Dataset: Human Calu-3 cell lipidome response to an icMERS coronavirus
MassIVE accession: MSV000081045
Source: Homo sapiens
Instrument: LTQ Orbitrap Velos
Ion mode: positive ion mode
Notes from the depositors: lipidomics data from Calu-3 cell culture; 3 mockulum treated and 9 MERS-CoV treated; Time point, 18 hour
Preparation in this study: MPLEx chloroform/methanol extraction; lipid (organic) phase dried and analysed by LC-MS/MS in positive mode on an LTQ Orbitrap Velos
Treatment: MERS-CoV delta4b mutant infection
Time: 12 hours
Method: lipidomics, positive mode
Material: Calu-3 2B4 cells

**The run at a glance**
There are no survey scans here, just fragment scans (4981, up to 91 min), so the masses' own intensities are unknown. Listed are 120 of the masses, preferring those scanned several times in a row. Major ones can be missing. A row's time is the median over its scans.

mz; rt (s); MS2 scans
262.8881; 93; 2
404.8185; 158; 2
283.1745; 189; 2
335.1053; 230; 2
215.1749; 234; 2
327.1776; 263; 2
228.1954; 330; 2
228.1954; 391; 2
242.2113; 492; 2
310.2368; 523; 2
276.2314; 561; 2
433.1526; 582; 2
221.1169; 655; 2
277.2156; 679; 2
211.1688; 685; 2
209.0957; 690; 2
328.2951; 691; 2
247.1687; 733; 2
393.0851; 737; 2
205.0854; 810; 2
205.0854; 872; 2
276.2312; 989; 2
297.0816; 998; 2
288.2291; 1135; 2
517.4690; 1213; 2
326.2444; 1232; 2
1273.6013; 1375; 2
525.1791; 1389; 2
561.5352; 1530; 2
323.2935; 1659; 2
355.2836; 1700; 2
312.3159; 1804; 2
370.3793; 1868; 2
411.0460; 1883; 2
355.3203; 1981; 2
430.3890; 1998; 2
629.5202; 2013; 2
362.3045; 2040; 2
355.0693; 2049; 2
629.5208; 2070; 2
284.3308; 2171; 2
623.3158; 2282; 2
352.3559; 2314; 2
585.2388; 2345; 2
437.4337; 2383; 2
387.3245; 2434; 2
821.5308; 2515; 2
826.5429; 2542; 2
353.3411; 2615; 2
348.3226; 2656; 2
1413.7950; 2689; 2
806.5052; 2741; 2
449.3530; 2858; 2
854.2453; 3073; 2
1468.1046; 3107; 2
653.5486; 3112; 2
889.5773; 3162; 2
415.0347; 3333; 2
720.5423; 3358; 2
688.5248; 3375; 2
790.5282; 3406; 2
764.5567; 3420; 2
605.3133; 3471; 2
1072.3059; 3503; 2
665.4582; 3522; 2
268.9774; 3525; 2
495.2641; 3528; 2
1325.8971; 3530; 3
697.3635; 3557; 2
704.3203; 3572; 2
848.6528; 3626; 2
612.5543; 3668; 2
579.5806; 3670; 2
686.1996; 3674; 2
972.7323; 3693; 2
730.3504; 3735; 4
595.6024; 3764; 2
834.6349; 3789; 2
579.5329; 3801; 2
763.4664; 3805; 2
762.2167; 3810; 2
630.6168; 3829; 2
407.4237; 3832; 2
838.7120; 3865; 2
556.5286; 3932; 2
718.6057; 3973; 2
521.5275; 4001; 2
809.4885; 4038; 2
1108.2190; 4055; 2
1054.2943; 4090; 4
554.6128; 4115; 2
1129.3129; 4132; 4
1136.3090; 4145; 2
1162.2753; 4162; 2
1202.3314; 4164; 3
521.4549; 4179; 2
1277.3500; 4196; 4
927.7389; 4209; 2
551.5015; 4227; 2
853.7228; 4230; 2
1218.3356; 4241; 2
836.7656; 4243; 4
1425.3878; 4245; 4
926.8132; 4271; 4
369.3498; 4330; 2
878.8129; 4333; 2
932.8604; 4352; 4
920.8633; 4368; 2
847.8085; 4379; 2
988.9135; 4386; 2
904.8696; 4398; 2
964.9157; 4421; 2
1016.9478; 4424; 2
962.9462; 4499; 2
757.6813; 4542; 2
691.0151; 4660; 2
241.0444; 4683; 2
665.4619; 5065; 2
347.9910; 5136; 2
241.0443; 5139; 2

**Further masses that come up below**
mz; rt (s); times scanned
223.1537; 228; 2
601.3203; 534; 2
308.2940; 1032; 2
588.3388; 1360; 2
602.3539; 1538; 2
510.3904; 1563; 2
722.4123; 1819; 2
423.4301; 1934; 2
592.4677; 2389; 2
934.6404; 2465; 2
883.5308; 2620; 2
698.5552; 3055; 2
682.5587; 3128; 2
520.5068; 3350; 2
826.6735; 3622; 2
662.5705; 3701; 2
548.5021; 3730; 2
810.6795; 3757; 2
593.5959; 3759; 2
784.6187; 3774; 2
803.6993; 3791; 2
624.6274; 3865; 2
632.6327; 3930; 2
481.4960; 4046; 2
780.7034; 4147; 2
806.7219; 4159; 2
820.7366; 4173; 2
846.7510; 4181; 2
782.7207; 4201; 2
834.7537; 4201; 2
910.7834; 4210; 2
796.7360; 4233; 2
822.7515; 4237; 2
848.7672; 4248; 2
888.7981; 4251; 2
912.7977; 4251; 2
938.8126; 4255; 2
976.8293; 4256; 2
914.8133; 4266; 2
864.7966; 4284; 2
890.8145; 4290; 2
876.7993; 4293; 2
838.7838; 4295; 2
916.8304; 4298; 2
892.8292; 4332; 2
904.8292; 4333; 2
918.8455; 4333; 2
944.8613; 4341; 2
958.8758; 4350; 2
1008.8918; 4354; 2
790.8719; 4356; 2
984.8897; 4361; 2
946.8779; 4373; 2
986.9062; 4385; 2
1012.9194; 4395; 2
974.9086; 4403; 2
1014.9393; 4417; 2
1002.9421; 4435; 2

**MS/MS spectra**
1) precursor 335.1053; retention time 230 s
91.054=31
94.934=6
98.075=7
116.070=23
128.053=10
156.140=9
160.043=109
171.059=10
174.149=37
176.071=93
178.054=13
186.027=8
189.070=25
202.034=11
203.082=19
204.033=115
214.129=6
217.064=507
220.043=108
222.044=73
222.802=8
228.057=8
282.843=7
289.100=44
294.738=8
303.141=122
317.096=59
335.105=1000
Tentative: Penicillin G (C16H18N2O4S, [M+H]+), CC1(C)SC2C(N=C(O)Cc3ccccc3)C(=O)N2C1C(=O)O, or a close isomer.
Annotated peaks: m/z 91.054 C7H7+; m/z 116.070 C5H10NO2+; m/z 128.053 C6H10NS+; m/z 160.043 C6H10NO2S+; m/z 171.059 C7H11N2OS+; m/z 176.071 C10H10NO2+; m/z 203.082 C11H11N2O2+; m/z 217.064 C8H13N2O3S+; m/z 220.043 C11H10NO2S+; m/z 317.096 C16H17N2O3S+ (H2O lost); m/z 335.105 C16H19N2O4S+ precursor

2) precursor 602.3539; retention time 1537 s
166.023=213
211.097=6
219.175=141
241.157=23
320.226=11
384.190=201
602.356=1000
[M+Na]+ of C34H49N3O5, probably Cn1c(=O)n(Cc2cc(C(C)(C)C)c(O)c(C(C)(C)C)c2)c(=O)n(Cc2cc(C(C)(C)C)c(O)c(C(C)(C)C)c2)c1=O. Likely class: Benzene and substituted derivatives.
Annotated peaks: m/z 166.023 C4H5N3NaO3+; m/z 219.175 C15H23O+ (piece *Cc1cc(C(C)(C)C)c(O)c(C(C)(C)C)c1); m/z 241.157 C15H22NaO+; m/z 384.190 C19H27N3NaO4+; m/z 602.356 C34H49N3NaO5+ precursor
Possible structures for C34H49N3O5 [M+Na]+ (probability): Cn1c(=O)n(Cc2cc(C(C)(C)C)c(O)c(C(C)(C)C)c2)c(=O)n(Cc2cc(C(C)(C)C)c(O)c(C(C)(C)C)c2)c1=O 77%; none of these 23%

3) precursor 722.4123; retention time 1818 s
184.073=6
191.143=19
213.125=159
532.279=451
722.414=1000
Tentatively Antioxidant TH-1790, Cc1cc(C(C)(C)C)c(O)c(C)c1Cn1c(=O)n(Cc2c(C)cc(C(C)(C)C)c(O)c2C)c(=O)n(Cc2c(C)cc(C(C)(C)C)c(O)c2C)c1=O (C42H57N3O6, [M+Na]+). Likely class: Benzene and substituted derivatives.
Annotated peaks: m/z 191.143 C13H19O+; m/z 213.125 C13H18NaO+; m/z 722.414 C42H57N3NaO6+ precursor
Possible structures for C42H57N3O6 [M+Na]+ (probability): Antioxidant TH-1790, Cc1cc(C(C)(C)C)c(O)c(C)c1Cn1c(=O)n(Cc2c(C)cc(C(C)(C)C)c(O)c2C)c(=O)n(Cc2c(C)cc(C(C)(C)C)c(O)c2C)c1=O 57%; CCc1cc(Cn2c(=O)n(Cc3cc(CC)c(O)c(C(C)(C)C)c3)c(=O)n(Cc3cc(CC)c(O)c(C(C)(C)C)c3)c2=O)cc(C(C)(C)C)c1O 4%; CC(C)c1cc(Cn2c(=O)n(Cc3cc(C(C)C)c(O)c(C(C)C)c3)c(=O)n(Cc3cc(C(C)C)c(O)c(C(C)C)c3)c2=O)cc(C(C)C)c1O 4%; none of these 35%

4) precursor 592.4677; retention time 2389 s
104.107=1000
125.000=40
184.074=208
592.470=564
Lipid LPC O-24:1 (C32H66NO6P, [M+H]+); chains and positions are not fixed.
Annotated peaks: m/z 104.107 C5H14NO+; m/z 184.074 C5H15NO4P+; m/z 592.470 C32H67NO6P+ precursor

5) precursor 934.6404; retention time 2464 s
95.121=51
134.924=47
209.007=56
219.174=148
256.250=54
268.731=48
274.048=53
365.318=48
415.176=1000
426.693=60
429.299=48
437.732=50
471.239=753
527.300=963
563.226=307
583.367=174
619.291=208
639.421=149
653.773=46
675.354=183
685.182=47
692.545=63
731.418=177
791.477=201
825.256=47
Tentatively CC(C)(C)c1cc(CCC(=O)OCC(CO)(COC(=O)CCc2cc(C(C)(C)C)c(O)c(C(C)(C)C)c2)COC(=O)CCc2cc(C(C)(C)C)c(O)c(C(C)(C)C)c2)cc(C(C)(C)C)c1O (C56H84O10, [M+NH4]+).
Annotated peaks: m/z 219.174 C15H23O+; m/z 415.176 C23H27O7+; m/z 429.299 C27H41O4+; m/z 471.239 C27H35O7+; m/z 527.300 C31H43O7+; m/z 583.367 C38H49NO4+•; m/z 692.545 C41H74NO7+; m/z 791.477 C47H67O10+
Possible structures for C56H84O10 [M+NH4]+ (probability): CC(C)(C)c1cc(CCC(=O)OCC(CO)(COC(=O)CCc2cc(C(C)(C)C)c(O)c(C(C)(C)C)c2)COC(=O)CCc2cc(C(C)(C)C)c(O)c(C(C)(C)C)c2)cc(C(C)(C)C)c1O 68%; none of these 32%

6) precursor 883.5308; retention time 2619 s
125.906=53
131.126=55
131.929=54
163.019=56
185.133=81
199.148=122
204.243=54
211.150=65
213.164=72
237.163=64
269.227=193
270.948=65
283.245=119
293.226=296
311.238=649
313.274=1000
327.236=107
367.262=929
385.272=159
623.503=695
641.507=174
Lipid PI 38:6 (C47H79O13P, [M+H]+); chains and positions are not fixed.
Annotated peaks: m/z 185.133 C14H17+; m/z 199.148 C15H19+; m/z 213.164 C16H21+; m/z 269.227 C20H29+; m/z 270.948 C5H4O11P+; m/z 293.226 C22H29+; m/z 311.238 C22H31O+; m/z 313.274 C19H37O3+; m/z 367.262 C18H40O5P+; m/z 385.272 C18H42O6P+; m/z 641.507 C41H70O3P+

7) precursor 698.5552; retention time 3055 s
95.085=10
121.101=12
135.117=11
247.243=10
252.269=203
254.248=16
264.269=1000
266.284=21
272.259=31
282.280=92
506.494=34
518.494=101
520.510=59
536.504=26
Lipid: HexCer 18:1;O2/16:1 (C40H75NO8, [M+H]+). Double-bond positions are not determined.
Annotated peaks: m/z 252.269 C17H34N+; m/z 264.269 C18H34N+; m/z 282.280 C18H36NO+; m/z 518.494 C34H64NO2+; m/z 520.510 C34H66NO2+

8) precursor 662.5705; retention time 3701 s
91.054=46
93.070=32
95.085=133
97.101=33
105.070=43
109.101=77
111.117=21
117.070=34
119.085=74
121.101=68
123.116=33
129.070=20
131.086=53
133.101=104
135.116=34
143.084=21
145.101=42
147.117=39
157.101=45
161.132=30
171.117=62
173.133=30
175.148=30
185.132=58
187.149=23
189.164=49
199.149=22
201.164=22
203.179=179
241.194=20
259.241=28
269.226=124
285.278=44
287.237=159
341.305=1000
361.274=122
Lipid DG 18:0_20:4 (C41H72O5, [M+NH4]+), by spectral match. Double-bond positions are not determined.
Annotated peaks: m/z 91.054 C7H7+; m/z 93.070 C7H9+; m/z 95.085 C7H11+; m/z 97.101 C7H13+; m/z 105.070 C8H9+; m/z 109.101 C8H13+; m/z 111.117 C8H15+; m/z 117.070 C9H9+; m/z 119.085 C9H11+; m/z 121.101 C9H13+; m/z 123.116 C9H15+; m/z 129.070 C10H9+; m/z 131.086 C10H11+; m/z 133.101 C10H13+; m/z 135.116 C10H15+; m/z 145.101 C11H13+; m/z 147.117 C11H15+; m/z 157.101 C12H13+; m/z 161.132 C12H17+; m/z 171.117 C13H15+; m/z 173.133 C13H17+; m/z 175.148 C13H19+; m/z 185.132 C14H17+; m/z 187.149 C14H19+; m/z 189.164 C14H21+; m/z 199.149 C15H19+; m/z 201.164 C15H21+; m/z 203.179 C15H23+; m/z 269.226 C20H29+; m/z 287.237 C20H31O+; m/z 341.305 C21H41O3+; m/z 361.274 C23H37O3+

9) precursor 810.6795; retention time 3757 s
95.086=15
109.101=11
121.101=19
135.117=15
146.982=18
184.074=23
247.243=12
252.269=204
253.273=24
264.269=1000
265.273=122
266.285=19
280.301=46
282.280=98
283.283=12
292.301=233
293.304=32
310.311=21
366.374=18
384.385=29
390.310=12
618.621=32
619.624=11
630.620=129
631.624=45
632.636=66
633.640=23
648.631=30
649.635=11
[M+H]+ of HexCer 18:1;O2/24:1, C48H91NO8 (rule-based lipid annotation).
Annotated peaks: m/z 252.269 C17H34N+; m/z 264.269 C18H34N+; m/z 280.301 C19H38N+; m/z 282.280 C18H36NO+; m/z 292.301 C20H38N+; m/z 630.620 C42H80NO2+; m/z 632.636 C42H82NO2+

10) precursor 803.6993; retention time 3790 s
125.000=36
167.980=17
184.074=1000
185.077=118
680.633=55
Level 3: SM 41:0;O2 | C46H95N2O6P | [M+H]+. Only the total of carbons and double bonds is known.
Annotated peaks: m/z 184.074 C5H15NO4P+

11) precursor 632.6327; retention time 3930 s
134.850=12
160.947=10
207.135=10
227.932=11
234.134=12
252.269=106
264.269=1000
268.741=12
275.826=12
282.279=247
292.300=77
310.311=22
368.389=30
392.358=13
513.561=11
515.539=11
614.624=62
The fragments point to ceramide: Cer 18:1;O2/24:0, C42H83NO3, [M+H-H2O]+. Double-bond positions are not determined.
Annotated peaks: m/z 252.269 C17H34N+; m/z 264.269 C18H34N+; m/z 282.279 C18H36NO+; m/z 292.300 C20H38N+; m/z 614.624 C42H80NO+ (H2O lost)

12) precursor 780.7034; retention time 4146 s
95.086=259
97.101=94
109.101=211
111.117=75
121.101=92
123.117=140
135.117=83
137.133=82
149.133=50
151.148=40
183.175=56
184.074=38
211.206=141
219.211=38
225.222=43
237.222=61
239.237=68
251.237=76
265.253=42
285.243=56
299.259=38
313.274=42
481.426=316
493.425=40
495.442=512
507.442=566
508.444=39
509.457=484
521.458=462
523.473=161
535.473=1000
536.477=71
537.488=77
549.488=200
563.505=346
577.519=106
[M+NH4]+ of TG 45:1, C48H90O6 (rule-based lipid annotation).
Annotated peaks: m/z 95.086 C7H11+; m/z 97.101 C7H13+; m/z 109.101 C8H13+; m/z 111.117 C8H15+; m/z 121.101 C9H13+; m/z 123.117 C9H15+; m/z 135.117 C10H15+; m/z 137.133 C10H17+; m/z 149.133 C11H17+; m/z 151.148 C11H19+; m/z 183.175 C12H23O+; m/z 211.206 C14H27O+; m/z 225.222 C15H29O+; m/z 237.222 C16H29O+; m/z 239.237 C16H31O+; m/z 251.237 C17H31O+; m/z 265.253 C18H33O+; m/z 285.243 C17H33O3+; m/z 313.274 C19H37O3+; m/z 481.426 C30H57O4+; m/z 495.442 C31H59O4+; m/z 507.442 C32H59O4+; m/z 509.457 C32H61O4+; m/z 521.458 C33H61O4+; m/z 523.473 C33H63O4+; m/z 535.473 C34H63O4+; m/z 537.488 C34H65O4+; m/z 549.488 C35H65O4+; m/z 563.505 C36H67O4+; m/z 577.519 C37H69O4+

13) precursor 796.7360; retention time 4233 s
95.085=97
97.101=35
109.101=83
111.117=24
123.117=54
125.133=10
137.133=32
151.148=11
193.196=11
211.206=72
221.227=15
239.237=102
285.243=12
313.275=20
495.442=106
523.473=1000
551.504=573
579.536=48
triacylglycerol; TG 46:0; C49H94O6; [M+NH4]+. Sum composition; the individual chains are not resolved.
Annotated peaks: m/z 95.085 C7H11+; m/z 109.101 C8H13+; m/z 123.117 C9H15+; m/z 211.206 C14H27O+; m/z 239.237 C16H31O+; m/z 495.442 C31H59O4+; m/z 523.473 C33H63O4+; m/z 551.504 C35H67O4+; m/z 579.536 C37H71O4+

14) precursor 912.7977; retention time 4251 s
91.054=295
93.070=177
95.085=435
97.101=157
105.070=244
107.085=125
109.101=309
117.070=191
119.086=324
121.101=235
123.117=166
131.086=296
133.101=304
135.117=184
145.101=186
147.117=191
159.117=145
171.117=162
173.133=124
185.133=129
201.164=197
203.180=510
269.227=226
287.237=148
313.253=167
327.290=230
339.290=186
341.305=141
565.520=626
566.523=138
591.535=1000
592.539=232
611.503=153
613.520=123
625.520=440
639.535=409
Lipid: TG 55:5 (C58H102O6, [M+NH4]+). Sum composition; the individual chains are not resolved.
Annotated peaks: m/z 91.054 C7H7+; m/z 93.070 C7H9+; m/z 95.085 C7H11+; m/z 97.101 C7H13+; m/z 105.070 C8H9+; m/z 107.085 C8H11+; m/z 109.101 C8H13+; m/z 117.070 C9H9+; m/z 119.086 C9H11+; m/z 121.101 C9H13+; m/z 123.117 C9H15+; m/z 131.086 C10H11+; m/z 133.101 C10H13+; m/z 135.117 C10H15+; m/z 145.101 C11H13+; m/z 147.117 C11H15+; m/z 159.117 C12H15+; m/z 171.117 C13H15+; m/z 173.133 C13H17+; m/z 185.133 C14H17+; m/z 201.164 C15H21+; m/z 203.180 C15H23+; m/z 269.227 C20H29+; m/z 287.237 C20H31O+; m/z 313.253 C22H33O+; m/z 327.290 C20H39O3+; m/z 339.290 C21H39O3+; m/z 341.305 C21H41O3+; m/z 565.520 C36H69O4+; m/z 591.535 C38H71O4+; m/z 611.503 C40H67O4+; m/z 613.520 C40H69O4+; m/z 625.520 C41H69O4+; m/z 639.535 C42H71O4+

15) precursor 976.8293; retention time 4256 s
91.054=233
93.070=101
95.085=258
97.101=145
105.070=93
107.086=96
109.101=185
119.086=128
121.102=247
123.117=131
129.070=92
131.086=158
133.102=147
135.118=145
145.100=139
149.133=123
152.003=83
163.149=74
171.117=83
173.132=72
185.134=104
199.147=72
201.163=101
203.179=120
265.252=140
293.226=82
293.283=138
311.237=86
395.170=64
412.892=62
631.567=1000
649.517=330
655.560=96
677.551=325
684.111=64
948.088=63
[M+NH4]+ of TG 60:8, C63H106O6 (rule-based lipid annotation).
Annotated peaks: m/z 91.054 C7H7+; m/z 93.070 C7H9+; m/z 95.085 C7H11+; m/z 97.101 C7H13+; m/z 105.070 C8H9+; m/z 107.086 C8H11+; m/z 109.101 C8H13+; m/z 119.086 C9H11+; m/z 121.102 C9H13+; m/z 123.117 C9H15+; m/z 129.070 C10H9+; m/z 131.086 C10H11+; m/z 133.102 C10H13+; m/z 135.118 C10H15+; m/z 145.100 C11H13+; m/z 149.133 C11H17+; m/z 163.149 C12H19+; m/z 171.117 C13H15+; m/z 173.132 C13H17+; m/z 265.252 C18H33O+; m/z 293.226 C22H29+; m/z 293.283 C20H37O+; m/z 311.237 C22H31O+; m/z 631.567 C41H75O4+; m/z 649.517 C43H69O4+; m/z 677.551 C45H73O4+

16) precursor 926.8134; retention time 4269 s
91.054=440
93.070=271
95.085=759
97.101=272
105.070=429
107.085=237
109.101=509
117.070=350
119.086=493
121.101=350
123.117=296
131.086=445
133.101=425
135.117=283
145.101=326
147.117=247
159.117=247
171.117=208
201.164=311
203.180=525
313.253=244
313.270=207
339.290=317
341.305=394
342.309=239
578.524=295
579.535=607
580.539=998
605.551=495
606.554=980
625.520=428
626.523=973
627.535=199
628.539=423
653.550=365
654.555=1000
Level 3: TG 56:5 | C59H104O6 | [M+NH4]+. Only the total of carbons and double bonds is known.
Annotated peaks: m/z 91.054 C7H7+; m/z 93.070 C7H9+; m/z 95.085 C7H11+; m/z 97.101 C7H13+; m/z 105.070 C8H9+; m/z 107.085 C8H11+; m/z 109.101 C8H13+; m/z 117.070 C9H9+; m/z 119.086 C9H11+; m/z 121.101 C9H13+; m/z 123.117 C9H15+; m/z 131.086 C10H11+; m/z 133.101 C10H13+; m/z 135.117 C10H15+; m/z 145.101 C11H13+; m/z 147.117 C11H15+; m/z 159.117 C12H15+; m/z 171.117 C13H15+; m/z 201.164 C15H21+; m/z 203.180 C15H23+; m/z 313.253 C22H33O+; m/z 339.290 C21H39O3+; m/z 341.305 C21H41O3+; m/z 579.535 C37H71O4+; m/z 605.551 C39H73O4+; m/z 625.520 C41H69O4+; m/z 627.535 C41H71O4+; m/z 653.550 C43H73O4+

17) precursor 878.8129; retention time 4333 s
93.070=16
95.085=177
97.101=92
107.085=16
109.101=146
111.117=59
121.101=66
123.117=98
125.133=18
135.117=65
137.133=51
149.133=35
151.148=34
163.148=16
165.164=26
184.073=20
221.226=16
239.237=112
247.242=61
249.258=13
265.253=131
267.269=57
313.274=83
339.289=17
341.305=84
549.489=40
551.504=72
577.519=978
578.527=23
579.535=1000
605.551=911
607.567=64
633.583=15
Lipid: TG 52:1 (C55H104O6, [M+NH4]+). Sum composition; the individual chains are not resolved.
Annotated peaks: m/z 95.085 C7H11+; m/z 97.101 C7H13+; m/z 109.101 C8H13+; m/z 111.117 C8H15+; m/z 121.101 C9H13+; m/z 123.117 C9H15+; m/z 135.117 C10H15+; m/z 137.133 C10H17+; m/z 239.237 C16H31O+; m/z 247.242 C18H31+; m/z 265.253 C18H33O+; m/z 267.269 C18H35O+; m/z 313.274 C19H37O3+; m/z 341.305 C21H41O3+; m/z 549.489 C35H65O4+; m/z 551.504 C35H67O4+; m/z 577.519 C37H69O4+; m/z 579.535 C37H71O4+; m/z 605.551 C39H73O4+; m/z 607.567 C39H75O4+

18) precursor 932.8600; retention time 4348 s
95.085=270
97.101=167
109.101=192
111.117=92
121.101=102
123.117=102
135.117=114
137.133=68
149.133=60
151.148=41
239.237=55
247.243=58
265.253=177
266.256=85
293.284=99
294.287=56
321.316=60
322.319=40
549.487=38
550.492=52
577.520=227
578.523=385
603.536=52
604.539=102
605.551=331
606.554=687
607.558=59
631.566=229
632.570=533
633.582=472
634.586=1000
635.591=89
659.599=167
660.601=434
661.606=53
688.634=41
Lipid: TG 56:2 (C59H110O6, [M+NH4]+).
Annotated peaks: m/z 95.085 C7H11+; m/z 97.101 C7H13+; m/z 109.101 C8H13+; m/z 111.117 C8H15+; m/z 121.101 C9H13+; m/z 123.117 C9H15+; m/z 135.117 C10H15+; m/z 137.133 C10H17+; m/z 149.133 C11H17+; m/z 151.148 C11H19+; m/z 239.237 C16H31O+; m/z 247.243 C18H31+; m/z 265.253 C18H33O+; m/z 293.284 C20H37O+; m/z 321.316 C22H41O+; m/z 577.520 C37H69O4+; m/z 603.536 C39H71O4+; m/z 605.551 C39H73O4+; m/z 631.566 C41H75O4+; m/z 633.582 C41H77O4+; m/z 659.599 C43H79O4+

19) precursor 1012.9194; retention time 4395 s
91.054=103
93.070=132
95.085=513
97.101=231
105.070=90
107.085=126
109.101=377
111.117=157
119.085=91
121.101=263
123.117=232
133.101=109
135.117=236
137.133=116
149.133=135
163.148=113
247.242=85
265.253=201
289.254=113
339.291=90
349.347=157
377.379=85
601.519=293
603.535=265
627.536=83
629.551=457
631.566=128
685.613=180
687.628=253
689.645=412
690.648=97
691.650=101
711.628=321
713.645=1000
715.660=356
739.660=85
triacylglycerol; TG 62:4; C65H118O6; [M+NH4]+. Only the total of carbons and double bonds is known.
Annotated peaks: m/z 91.054 C7H7+; m/z 93.070 C7H9+; m/z 95.085 C7H11+; m/z 97.101 C7H13+; m/z 105.070 C8H9+; m/z 107.085 C8H11+; m/z 109.101 C8H13+; m/z 111.117 C8H15+; m/z 119.085 C9H11+; m/z 121.101 C9H13+; m/z 123.117 C9H15+; m/z 133.101 C10H13+; m/z 135.117 C10H15+; m/z 137.133 C10H17+; m/z 149.133 C11H17+; m/z 163.148 C12H19+; m/z 247.242 C18H31+; m/z 265.253 C18H33O+; m/z 289.254 C20H33O+; m/z 339.291 C21H39O3+; m/z 349.347 C24H45O+; m/z 377.379 C26H49O+; m/z 601.519 C39H69O4+; m/z 603.535 C39H71O4+; m/z 627.536 C41H71O4+; m/z 629.551 C41H73O4+; m/z 631.566 C41H75O4+; m/z 685.613 C45H81O4+; m/z 687.628 C45H83O4+; m/z 689.645 C45H85O4+; m/z 711.628 C47H83O4+; m/z 713.645 C47H85O4+; m/z 715.660 C47H87O4+; m/z 739.660 C49H87O4+

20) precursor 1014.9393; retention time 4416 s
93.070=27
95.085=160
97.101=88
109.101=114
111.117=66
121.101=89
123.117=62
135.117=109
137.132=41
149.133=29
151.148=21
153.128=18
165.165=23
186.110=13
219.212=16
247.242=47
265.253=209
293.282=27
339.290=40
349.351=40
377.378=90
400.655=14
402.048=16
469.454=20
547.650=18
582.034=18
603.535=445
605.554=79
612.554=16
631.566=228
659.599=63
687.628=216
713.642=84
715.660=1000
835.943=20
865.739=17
Lipid: TG 62:3 (C65H120O6, [M+NH4]+). Only the total of carbons and double bonds is known.
Annotated peaks: m/z 95.085 C7H11+; m/z 97.101 C7H13+; m/z 109.101 C8H13+; m/z 111.117 C8H15+; m/z 121.101 C9H13+; m/z 123.117 C9H15+; m/z 135.117 C10H15+; m/z 137.132 C10H17+; m/z 247.242 C18H31+; m/z 265.253 C18H33O+; m/z 377.378 C26H49O+; m/z 603.535 C39H71O4+; m/z 605.554 C39H73O4+; m/z 631.566 C41H75O4+; m/z 659.599 C43H79O4+; m/z 687.628 C45H83O4+; m/z 713.642 C47H85O4+; m/z 715.660 C47H87O4+

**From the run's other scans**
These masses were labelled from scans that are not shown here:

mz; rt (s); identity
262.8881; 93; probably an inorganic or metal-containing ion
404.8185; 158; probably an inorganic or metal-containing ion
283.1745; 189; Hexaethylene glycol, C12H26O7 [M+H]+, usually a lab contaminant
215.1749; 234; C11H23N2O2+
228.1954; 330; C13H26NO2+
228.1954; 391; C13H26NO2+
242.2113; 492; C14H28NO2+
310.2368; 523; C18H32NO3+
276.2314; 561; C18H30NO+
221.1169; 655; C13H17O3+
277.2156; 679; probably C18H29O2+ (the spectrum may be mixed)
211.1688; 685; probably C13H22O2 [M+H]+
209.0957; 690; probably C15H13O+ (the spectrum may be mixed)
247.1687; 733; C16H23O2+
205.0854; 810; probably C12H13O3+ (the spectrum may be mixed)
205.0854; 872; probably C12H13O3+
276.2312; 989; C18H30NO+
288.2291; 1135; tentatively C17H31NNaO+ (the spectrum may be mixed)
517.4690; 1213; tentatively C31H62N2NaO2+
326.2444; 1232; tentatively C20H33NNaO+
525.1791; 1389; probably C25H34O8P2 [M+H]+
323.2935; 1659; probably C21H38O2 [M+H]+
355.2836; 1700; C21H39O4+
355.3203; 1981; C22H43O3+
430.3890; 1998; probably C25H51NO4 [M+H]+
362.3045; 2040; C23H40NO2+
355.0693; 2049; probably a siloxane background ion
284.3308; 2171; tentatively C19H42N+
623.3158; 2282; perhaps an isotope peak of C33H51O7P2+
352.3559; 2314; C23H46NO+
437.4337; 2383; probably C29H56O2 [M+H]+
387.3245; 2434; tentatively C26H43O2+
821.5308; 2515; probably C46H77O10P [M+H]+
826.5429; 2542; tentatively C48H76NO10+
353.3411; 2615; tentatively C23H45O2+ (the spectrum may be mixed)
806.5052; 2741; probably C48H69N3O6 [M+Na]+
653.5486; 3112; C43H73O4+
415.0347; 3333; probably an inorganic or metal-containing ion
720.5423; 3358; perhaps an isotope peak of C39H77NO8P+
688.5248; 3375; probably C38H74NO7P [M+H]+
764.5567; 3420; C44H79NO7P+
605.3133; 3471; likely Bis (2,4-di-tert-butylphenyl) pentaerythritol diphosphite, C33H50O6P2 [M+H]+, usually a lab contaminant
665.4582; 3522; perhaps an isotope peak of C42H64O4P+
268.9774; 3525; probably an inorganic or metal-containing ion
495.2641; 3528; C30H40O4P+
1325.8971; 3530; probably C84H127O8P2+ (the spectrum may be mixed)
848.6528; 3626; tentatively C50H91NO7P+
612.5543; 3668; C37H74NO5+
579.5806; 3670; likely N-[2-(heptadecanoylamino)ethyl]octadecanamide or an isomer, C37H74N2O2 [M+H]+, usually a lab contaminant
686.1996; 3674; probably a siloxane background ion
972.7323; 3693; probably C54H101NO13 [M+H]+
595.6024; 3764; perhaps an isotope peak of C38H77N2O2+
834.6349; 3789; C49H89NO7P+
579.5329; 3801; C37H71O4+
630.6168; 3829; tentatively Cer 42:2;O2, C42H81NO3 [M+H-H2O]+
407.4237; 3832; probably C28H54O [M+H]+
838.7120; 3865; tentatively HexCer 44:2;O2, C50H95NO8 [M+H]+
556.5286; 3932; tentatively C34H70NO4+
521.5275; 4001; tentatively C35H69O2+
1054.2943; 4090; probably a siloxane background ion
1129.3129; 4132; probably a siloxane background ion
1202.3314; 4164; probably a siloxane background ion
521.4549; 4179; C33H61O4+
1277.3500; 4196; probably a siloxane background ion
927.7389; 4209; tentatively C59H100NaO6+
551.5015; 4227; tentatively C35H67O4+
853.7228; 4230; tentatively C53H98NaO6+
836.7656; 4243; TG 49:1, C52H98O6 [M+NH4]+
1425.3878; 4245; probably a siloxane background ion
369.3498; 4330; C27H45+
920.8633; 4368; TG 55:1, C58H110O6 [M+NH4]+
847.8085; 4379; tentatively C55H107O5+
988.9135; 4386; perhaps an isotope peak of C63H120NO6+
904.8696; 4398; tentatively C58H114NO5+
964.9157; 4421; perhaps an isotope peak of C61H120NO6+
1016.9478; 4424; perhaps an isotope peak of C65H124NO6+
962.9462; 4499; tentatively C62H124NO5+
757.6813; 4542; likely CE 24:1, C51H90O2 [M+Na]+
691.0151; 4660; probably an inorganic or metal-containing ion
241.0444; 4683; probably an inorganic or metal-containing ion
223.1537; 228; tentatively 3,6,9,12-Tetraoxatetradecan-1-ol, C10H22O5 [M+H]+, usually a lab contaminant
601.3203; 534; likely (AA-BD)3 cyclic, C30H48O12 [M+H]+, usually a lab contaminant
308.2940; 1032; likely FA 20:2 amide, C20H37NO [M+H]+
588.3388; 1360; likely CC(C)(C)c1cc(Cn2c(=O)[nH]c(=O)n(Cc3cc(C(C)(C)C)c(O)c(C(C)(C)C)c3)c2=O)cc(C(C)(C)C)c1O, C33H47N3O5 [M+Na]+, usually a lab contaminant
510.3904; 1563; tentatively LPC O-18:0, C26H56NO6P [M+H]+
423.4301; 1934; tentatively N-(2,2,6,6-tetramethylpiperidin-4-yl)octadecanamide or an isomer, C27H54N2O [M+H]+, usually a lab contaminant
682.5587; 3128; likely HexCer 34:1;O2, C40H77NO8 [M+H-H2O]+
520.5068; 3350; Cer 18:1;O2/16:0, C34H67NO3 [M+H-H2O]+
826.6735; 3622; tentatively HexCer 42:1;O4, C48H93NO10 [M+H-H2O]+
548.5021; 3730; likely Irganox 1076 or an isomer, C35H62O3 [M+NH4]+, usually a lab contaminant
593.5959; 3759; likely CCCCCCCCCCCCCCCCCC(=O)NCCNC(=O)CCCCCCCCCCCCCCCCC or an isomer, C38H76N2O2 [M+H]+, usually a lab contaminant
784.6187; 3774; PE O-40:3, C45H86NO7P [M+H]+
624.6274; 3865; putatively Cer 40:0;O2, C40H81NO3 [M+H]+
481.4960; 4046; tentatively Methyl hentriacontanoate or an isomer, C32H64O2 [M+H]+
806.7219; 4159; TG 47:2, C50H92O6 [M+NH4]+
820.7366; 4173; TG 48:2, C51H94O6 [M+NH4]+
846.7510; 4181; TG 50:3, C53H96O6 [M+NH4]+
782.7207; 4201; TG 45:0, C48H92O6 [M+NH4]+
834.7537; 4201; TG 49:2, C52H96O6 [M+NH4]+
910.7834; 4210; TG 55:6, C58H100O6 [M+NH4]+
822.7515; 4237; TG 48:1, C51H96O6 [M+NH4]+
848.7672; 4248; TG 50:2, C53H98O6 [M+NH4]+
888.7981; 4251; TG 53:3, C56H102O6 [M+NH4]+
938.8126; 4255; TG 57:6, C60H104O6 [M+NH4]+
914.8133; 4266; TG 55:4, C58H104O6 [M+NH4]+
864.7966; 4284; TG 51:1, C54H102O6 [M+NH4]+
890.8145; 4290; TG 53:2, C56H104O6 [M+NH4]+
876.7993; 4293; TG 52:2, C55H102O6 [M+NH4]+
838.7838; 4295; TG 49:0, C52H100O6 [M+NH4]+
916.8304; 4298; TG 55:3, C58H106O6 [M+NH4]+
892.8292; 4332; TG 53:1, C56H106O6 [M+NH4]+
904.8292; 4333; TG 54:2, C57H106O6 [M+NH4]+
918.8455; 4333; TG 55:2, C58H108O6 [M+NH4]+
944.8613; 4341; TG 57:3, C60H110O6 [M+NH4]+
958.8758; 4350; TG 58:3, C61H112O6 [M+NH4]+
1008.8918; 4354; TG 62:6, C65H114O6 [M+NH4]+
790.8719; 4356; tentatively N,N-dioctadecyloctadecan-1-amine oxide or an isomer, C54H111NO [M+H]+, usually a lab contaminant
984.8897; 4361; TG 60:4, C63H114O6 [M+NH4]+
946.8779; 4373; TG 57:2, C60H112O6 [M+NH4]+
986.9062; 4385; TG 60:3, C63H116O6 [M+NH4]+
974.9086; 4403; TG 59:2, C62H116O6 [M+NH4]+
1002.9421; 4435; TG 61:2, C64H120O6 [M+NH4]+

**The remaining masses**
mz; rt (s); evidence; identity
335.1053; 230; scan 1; tentatively Penicillin G or an isomer, C16H18N2O4S [M+H]+
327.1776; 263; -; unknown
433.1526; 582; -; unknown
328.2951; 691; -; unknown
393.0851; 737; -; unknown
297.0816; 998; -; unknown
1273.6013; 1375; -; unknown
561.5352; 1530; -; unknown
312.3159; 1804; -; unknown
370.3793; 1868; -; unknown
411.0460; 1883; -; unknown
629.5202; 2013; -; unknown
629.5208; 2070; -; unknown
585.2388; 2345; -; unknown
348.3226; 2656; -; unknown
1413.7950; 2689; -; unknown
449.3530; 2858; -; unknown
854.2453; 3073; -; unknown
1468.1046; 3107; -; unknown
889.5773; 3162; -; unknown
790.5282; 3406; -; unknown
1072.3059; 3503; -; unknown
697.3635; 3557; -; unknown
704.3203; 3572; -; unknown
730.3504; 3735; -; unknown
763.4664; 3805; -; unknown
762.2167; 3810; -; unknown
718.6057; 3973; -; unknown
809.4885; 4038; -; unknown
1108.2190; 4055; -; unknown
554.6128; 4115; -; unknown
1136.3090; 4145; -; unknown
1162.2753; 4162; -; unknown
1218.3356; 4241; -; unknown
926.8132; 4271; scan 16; TG 56:5, C59H104O6 [M+NH4]+
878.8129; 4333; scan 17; TG 52:1, C55H104O6 [M+NH4]+
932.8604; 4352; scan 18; TG 56:2, C59H110O6 [M+NH4]+
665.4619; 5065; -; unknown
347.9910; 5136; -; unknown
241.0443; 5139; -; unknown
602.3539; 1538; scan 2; likely Cn1c(=O)n(Cc2cc(C(C)(C)C)c(O)c(C(C)(C)C)c2)c(=O)n(Cc2cc(C(C)(C)C)c(O)c(C(C)(C)C)c2)c1=O, C34H49N3O5 [M+Na]+, usually a lab contaminant
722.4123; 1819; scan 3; tentatively Antioxidant TH-1790, C42H57N3O6 [M+Na]+, usually a lab contaminant
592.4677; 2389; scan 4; LPC O-24:1, C32H66NO6P [M+H]+
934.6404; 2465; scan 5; tentatively CC(C)(C)c1cc(CCC(=O)OCC(CO)(COC(=O)CCc2cc(C(C)(C)C)c(O)c(C(C)(C)C)c2)COC(=O)CCc2cc(C(C)(C)C)c(O)c(C(C)(C)C)c2)cc(C(C)(C)C)c1O, C56H84O10 [M+NH4]+, usually a lab contaminant
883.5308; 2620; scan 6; PI 38:6, C47H79O13P [M+H]+
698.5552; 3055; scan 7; HexCer 18:1;O2/16:1, C40H75NO8 [M+H]+
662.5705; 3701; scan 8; putatively DG 18:0_20:4, C41H72O5 [M+NH4]+
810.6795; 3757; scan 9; HexCer 18:1;O2/24:1, C48H91NO8 [M+H]+
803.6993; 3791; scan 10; SM 41:0;O2, C46H95N2O6P [M+H]+
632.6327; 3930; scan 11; Cer 18:1;O2/24:0, C42H83NO3 [M+H-H2O]+
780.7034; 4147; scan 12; TG 45:1, C48H90O6 [M+NH4]+
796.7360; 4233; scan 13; TG 46:0, C49H94O6 [M+NH4]+
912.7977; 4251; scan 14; TG 55:5, C58H102O6 [M+NH4]+
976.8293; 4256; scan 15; TG 60:8, C63H106O6 [M+NH4]+
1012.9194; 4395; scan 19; TG 62:4, C65H118O6 [M+NH4]+
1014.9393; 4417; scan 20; TG 62:3, C65H120O6 [M+NH4]+

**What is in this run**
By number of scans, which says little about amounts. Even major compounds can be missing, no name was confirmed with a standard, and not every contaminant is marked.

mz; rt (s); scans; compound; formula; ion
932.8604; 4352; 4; TG 56:2; C59H110O6; [M+NH4]+
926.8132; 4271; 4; TG 56:5; C59H104O6; [M+NH4]+
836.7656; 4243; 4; TG 49:1; C52H98O6; [M+NH4]+
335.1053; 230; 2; tentatively Penicillin G or an isomer; C16H18N2O4S; [M+H]+
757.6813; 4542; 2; likely CE 24:1; C51H90O2; [M+Na]+
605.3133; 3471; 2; likely Bis (2,4-di-tert-butylphenyl) pentaerythritol diphosphite, usually a lab contaminant; C33H50O6P2; [M+H]+
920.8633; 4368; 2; TG 55:1; C58H110O6; [M+NH4]+
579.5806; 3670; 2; likely N-[2-(heptadecanoylamino)ethyl]octadecanamide or an isomer, usually a lab contaminant; C37H74N2O2; [M+H]+
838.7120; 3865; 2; tentatively HexCer 44:2;O2; C50H95NO8; [M+H]+
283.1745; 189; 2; Hexaethylene glycol, usually a lab contaminant; C12H26O7; [M+H]+
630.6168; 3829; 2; tentatively Cer 42:2;O2; C42H81NO3; [M+H-H2O]+
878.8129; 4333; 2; TG 52:1; C55H104O6; [M+NH4]+
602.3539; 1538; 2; likely Cn1c(=O)n(Cc2cc(C(C)(C)C)c(O)c(C(C)(C)C)c2)c(=O)n(Cc2cc(C(C)(C)C)c(O)c(C(C)(C)C)c2)c1=O, usually a lab contaminant; C34H49N3O5; [M+Na]+
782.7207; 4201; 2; TG 45:0; C48H92O6; [M+NH4]+
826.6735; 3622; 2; tentatively HexCer 42:1;O4; C48H93NO10; [M+H-H2O]+
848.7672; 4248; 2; TG 50:2; C53H98O6; [M+NH4]+
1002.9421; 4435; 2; TG 61:2; C64H120O6; [M+NH4]+
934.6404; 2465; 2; tentatively CC(C)(C)c1cc(CCC(=O)OCC(CO)(COC(=O)CCc2cc(C(C)(C)C)c(O)c(C(C)(C)C)c2)COC(=O)CCc2cc(C(C)(C)C)c(O)c(C(C)(C)C)c2)cc(C(C)(C)C)c1O, usually a lab contaminant; C56H84O10; [M+NH4]+
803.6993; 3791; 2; SM 41:0;O2; C46H95N2O6P; [M+H]+
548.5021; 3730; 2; likely Irganox 1076 or an isomer, usually a lab contaminant; C35H62O3; [M+NH4]+
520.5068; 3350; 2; Cer 18:1;O2/16:0; C34H67NO3; [M+H-H2O]+
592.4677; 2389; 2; LPC O-24:1; C32H66NO6P; [M+H]+
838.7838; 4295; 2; TG 49:0; C52H100O6; [M+NH4]+
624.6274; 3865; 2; putatively Cer 40:0;O2; C40H81NO3; [M+H]+
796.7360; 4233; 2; TG 46:0; C49H94O6; [M+NH4]+
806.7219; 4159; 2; TG 47:2; C50H92O6; [M+NH4]+
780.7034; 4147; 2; TG 45:1; C48H90O6; [M+NH4]+
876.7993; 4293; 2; TG 52:2; C55H102O6; [M+NH4]+
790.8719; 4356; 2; tentatively N,N-dioctadecyloctadecan-1-amine oxide or an isomer, usually a lab contaminant; C54H111NO; [M+H]+
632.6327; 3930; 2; Cer 18:1;O2/24:0; C42H83NO3; [M+H-H2O]+
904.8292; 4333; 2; TG 54:2; C57H106O6; [M+NH4]+
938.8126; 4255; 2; TG 57:6; C60H104O6; [M+NH4]+
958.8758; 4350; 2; TG 58:3; C61H112O6; [M+NH4]+
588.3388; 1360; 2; likely CC(C)(C)c1cc(Cn2c(=O)[nH]c(=O)n(Cc3cc(C(C)(C)C)c(O)c(C(C)(C)C)c3)c2=O)cc(C(C)(C)C)c1O, usually a lab contaminant; C33H47N3O5; [M+Na]+
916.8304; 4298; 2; TG 55:3; C58H106O6; [M+NH4]+
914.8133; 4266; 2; TG 55:4; C58H104O6; [M+NH4]+
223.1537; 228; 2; tentatively 3,6,9,12-Tetraoxatetradecan-1-ol, usually a lab contaminant; C10H22O5; [M+H]+
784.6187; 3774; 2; PE O-40:3; C45H86NO7P; [M+H]+
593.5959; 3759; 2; likely CCCCCCCCCCCCCCCCCC(=O)NCCNC(=O)CCCCCCCCCCCCCCCCC or an isomer, usually a lab contaminant; C38H76N2O2; [M+H]+
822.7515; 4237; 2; TG 48:1; C51H96O6; [M+NH4]+
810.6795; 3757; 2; HexCer 18:1;O2/24:1; C48H91NO8; [M+H]+
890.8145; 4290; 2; TG 53:2; C56H104O6; [M+NH4]+
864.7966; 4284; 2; TG 51:1; C54H102O6; [M+NH4]+
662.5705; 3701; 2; putatively DG 18:0_20:4; C41H72O5; [M+NH4]+
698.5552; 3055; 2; HexCer 18:1;O2/16:1; C40H75NO8; [M+H]+
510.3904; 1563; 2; tentatively LPC O-18:0; C26H56NO6P; [M+H]+
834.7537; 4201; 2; TG 49:2; C52H96O6; [M+NH4]+
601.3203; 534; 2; likely (AA-BD)3 cyclic, usually a lab contaminant; C30H48O12; [M+H]+
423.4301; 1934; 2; tentatively N-(2,2,6,6-tetramethylpiperidin-4-yl)octadecanamide or an isomer, usually a lab contaminant; C27H54N2O; [M+H]+
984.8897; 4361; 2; TG 60:4; C63H114O6; [M+NH4]+
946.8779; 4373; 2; TG 57:2; C60H112O6; [M+NH4]+
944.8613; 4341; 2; TG 57:3; C60H110O6; [M+NH4]+
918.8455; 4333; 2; TG 55:2; C58H108O6; [M+NH4]+
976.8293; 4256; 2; TG 60:8; C63H106O6; [M+NH4]+
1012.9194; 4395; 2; TG 62:4; C65H118O6; [M+NH4]+
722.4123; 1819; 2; tentatively Antioxidant TH-1790, usually a lab contaminant; C42H57N3O6; [M+Na]+
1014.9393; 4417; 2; TG 62:3; C65H120O6; [M+NH4]+
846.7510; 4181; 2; TG 50:3; C53H96O6; [M+NH4]+
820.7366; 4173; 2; TG 48:2; C51H94O6; [M+NH4]+
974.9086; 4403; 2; TG 59:2; C62H116O6; [M+NH4]+
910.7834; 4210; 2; TG 55:6; C58H100O6; [M+NH4]+
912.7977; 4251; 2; TG 55:5; C58H102O6; [M+NH4]+
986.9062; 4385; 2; TG 60:3; C63H116O6; [M+NH4]+
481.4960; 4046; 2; tentatively Methyl hentriacontanoate or an isomer; C32H64O2; [M+H]+
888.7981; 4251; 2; TG 53:3; C56H102O6; [M+NH4]+
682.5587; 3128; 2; likely HexCer 34:1;O2; C40H77NO8; [M+H-H2O]+
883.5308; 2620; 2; PI 38:6; C47H79O13P; [M+H]+
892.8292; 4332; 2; TG 53:1; C56H106O6; [M+NH4]+
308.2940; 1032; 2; likely FA 20:2 amide; C20H37NO; [M+H]+
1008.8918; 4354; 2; TG 62:6; C65H114O6; [M+NH4]+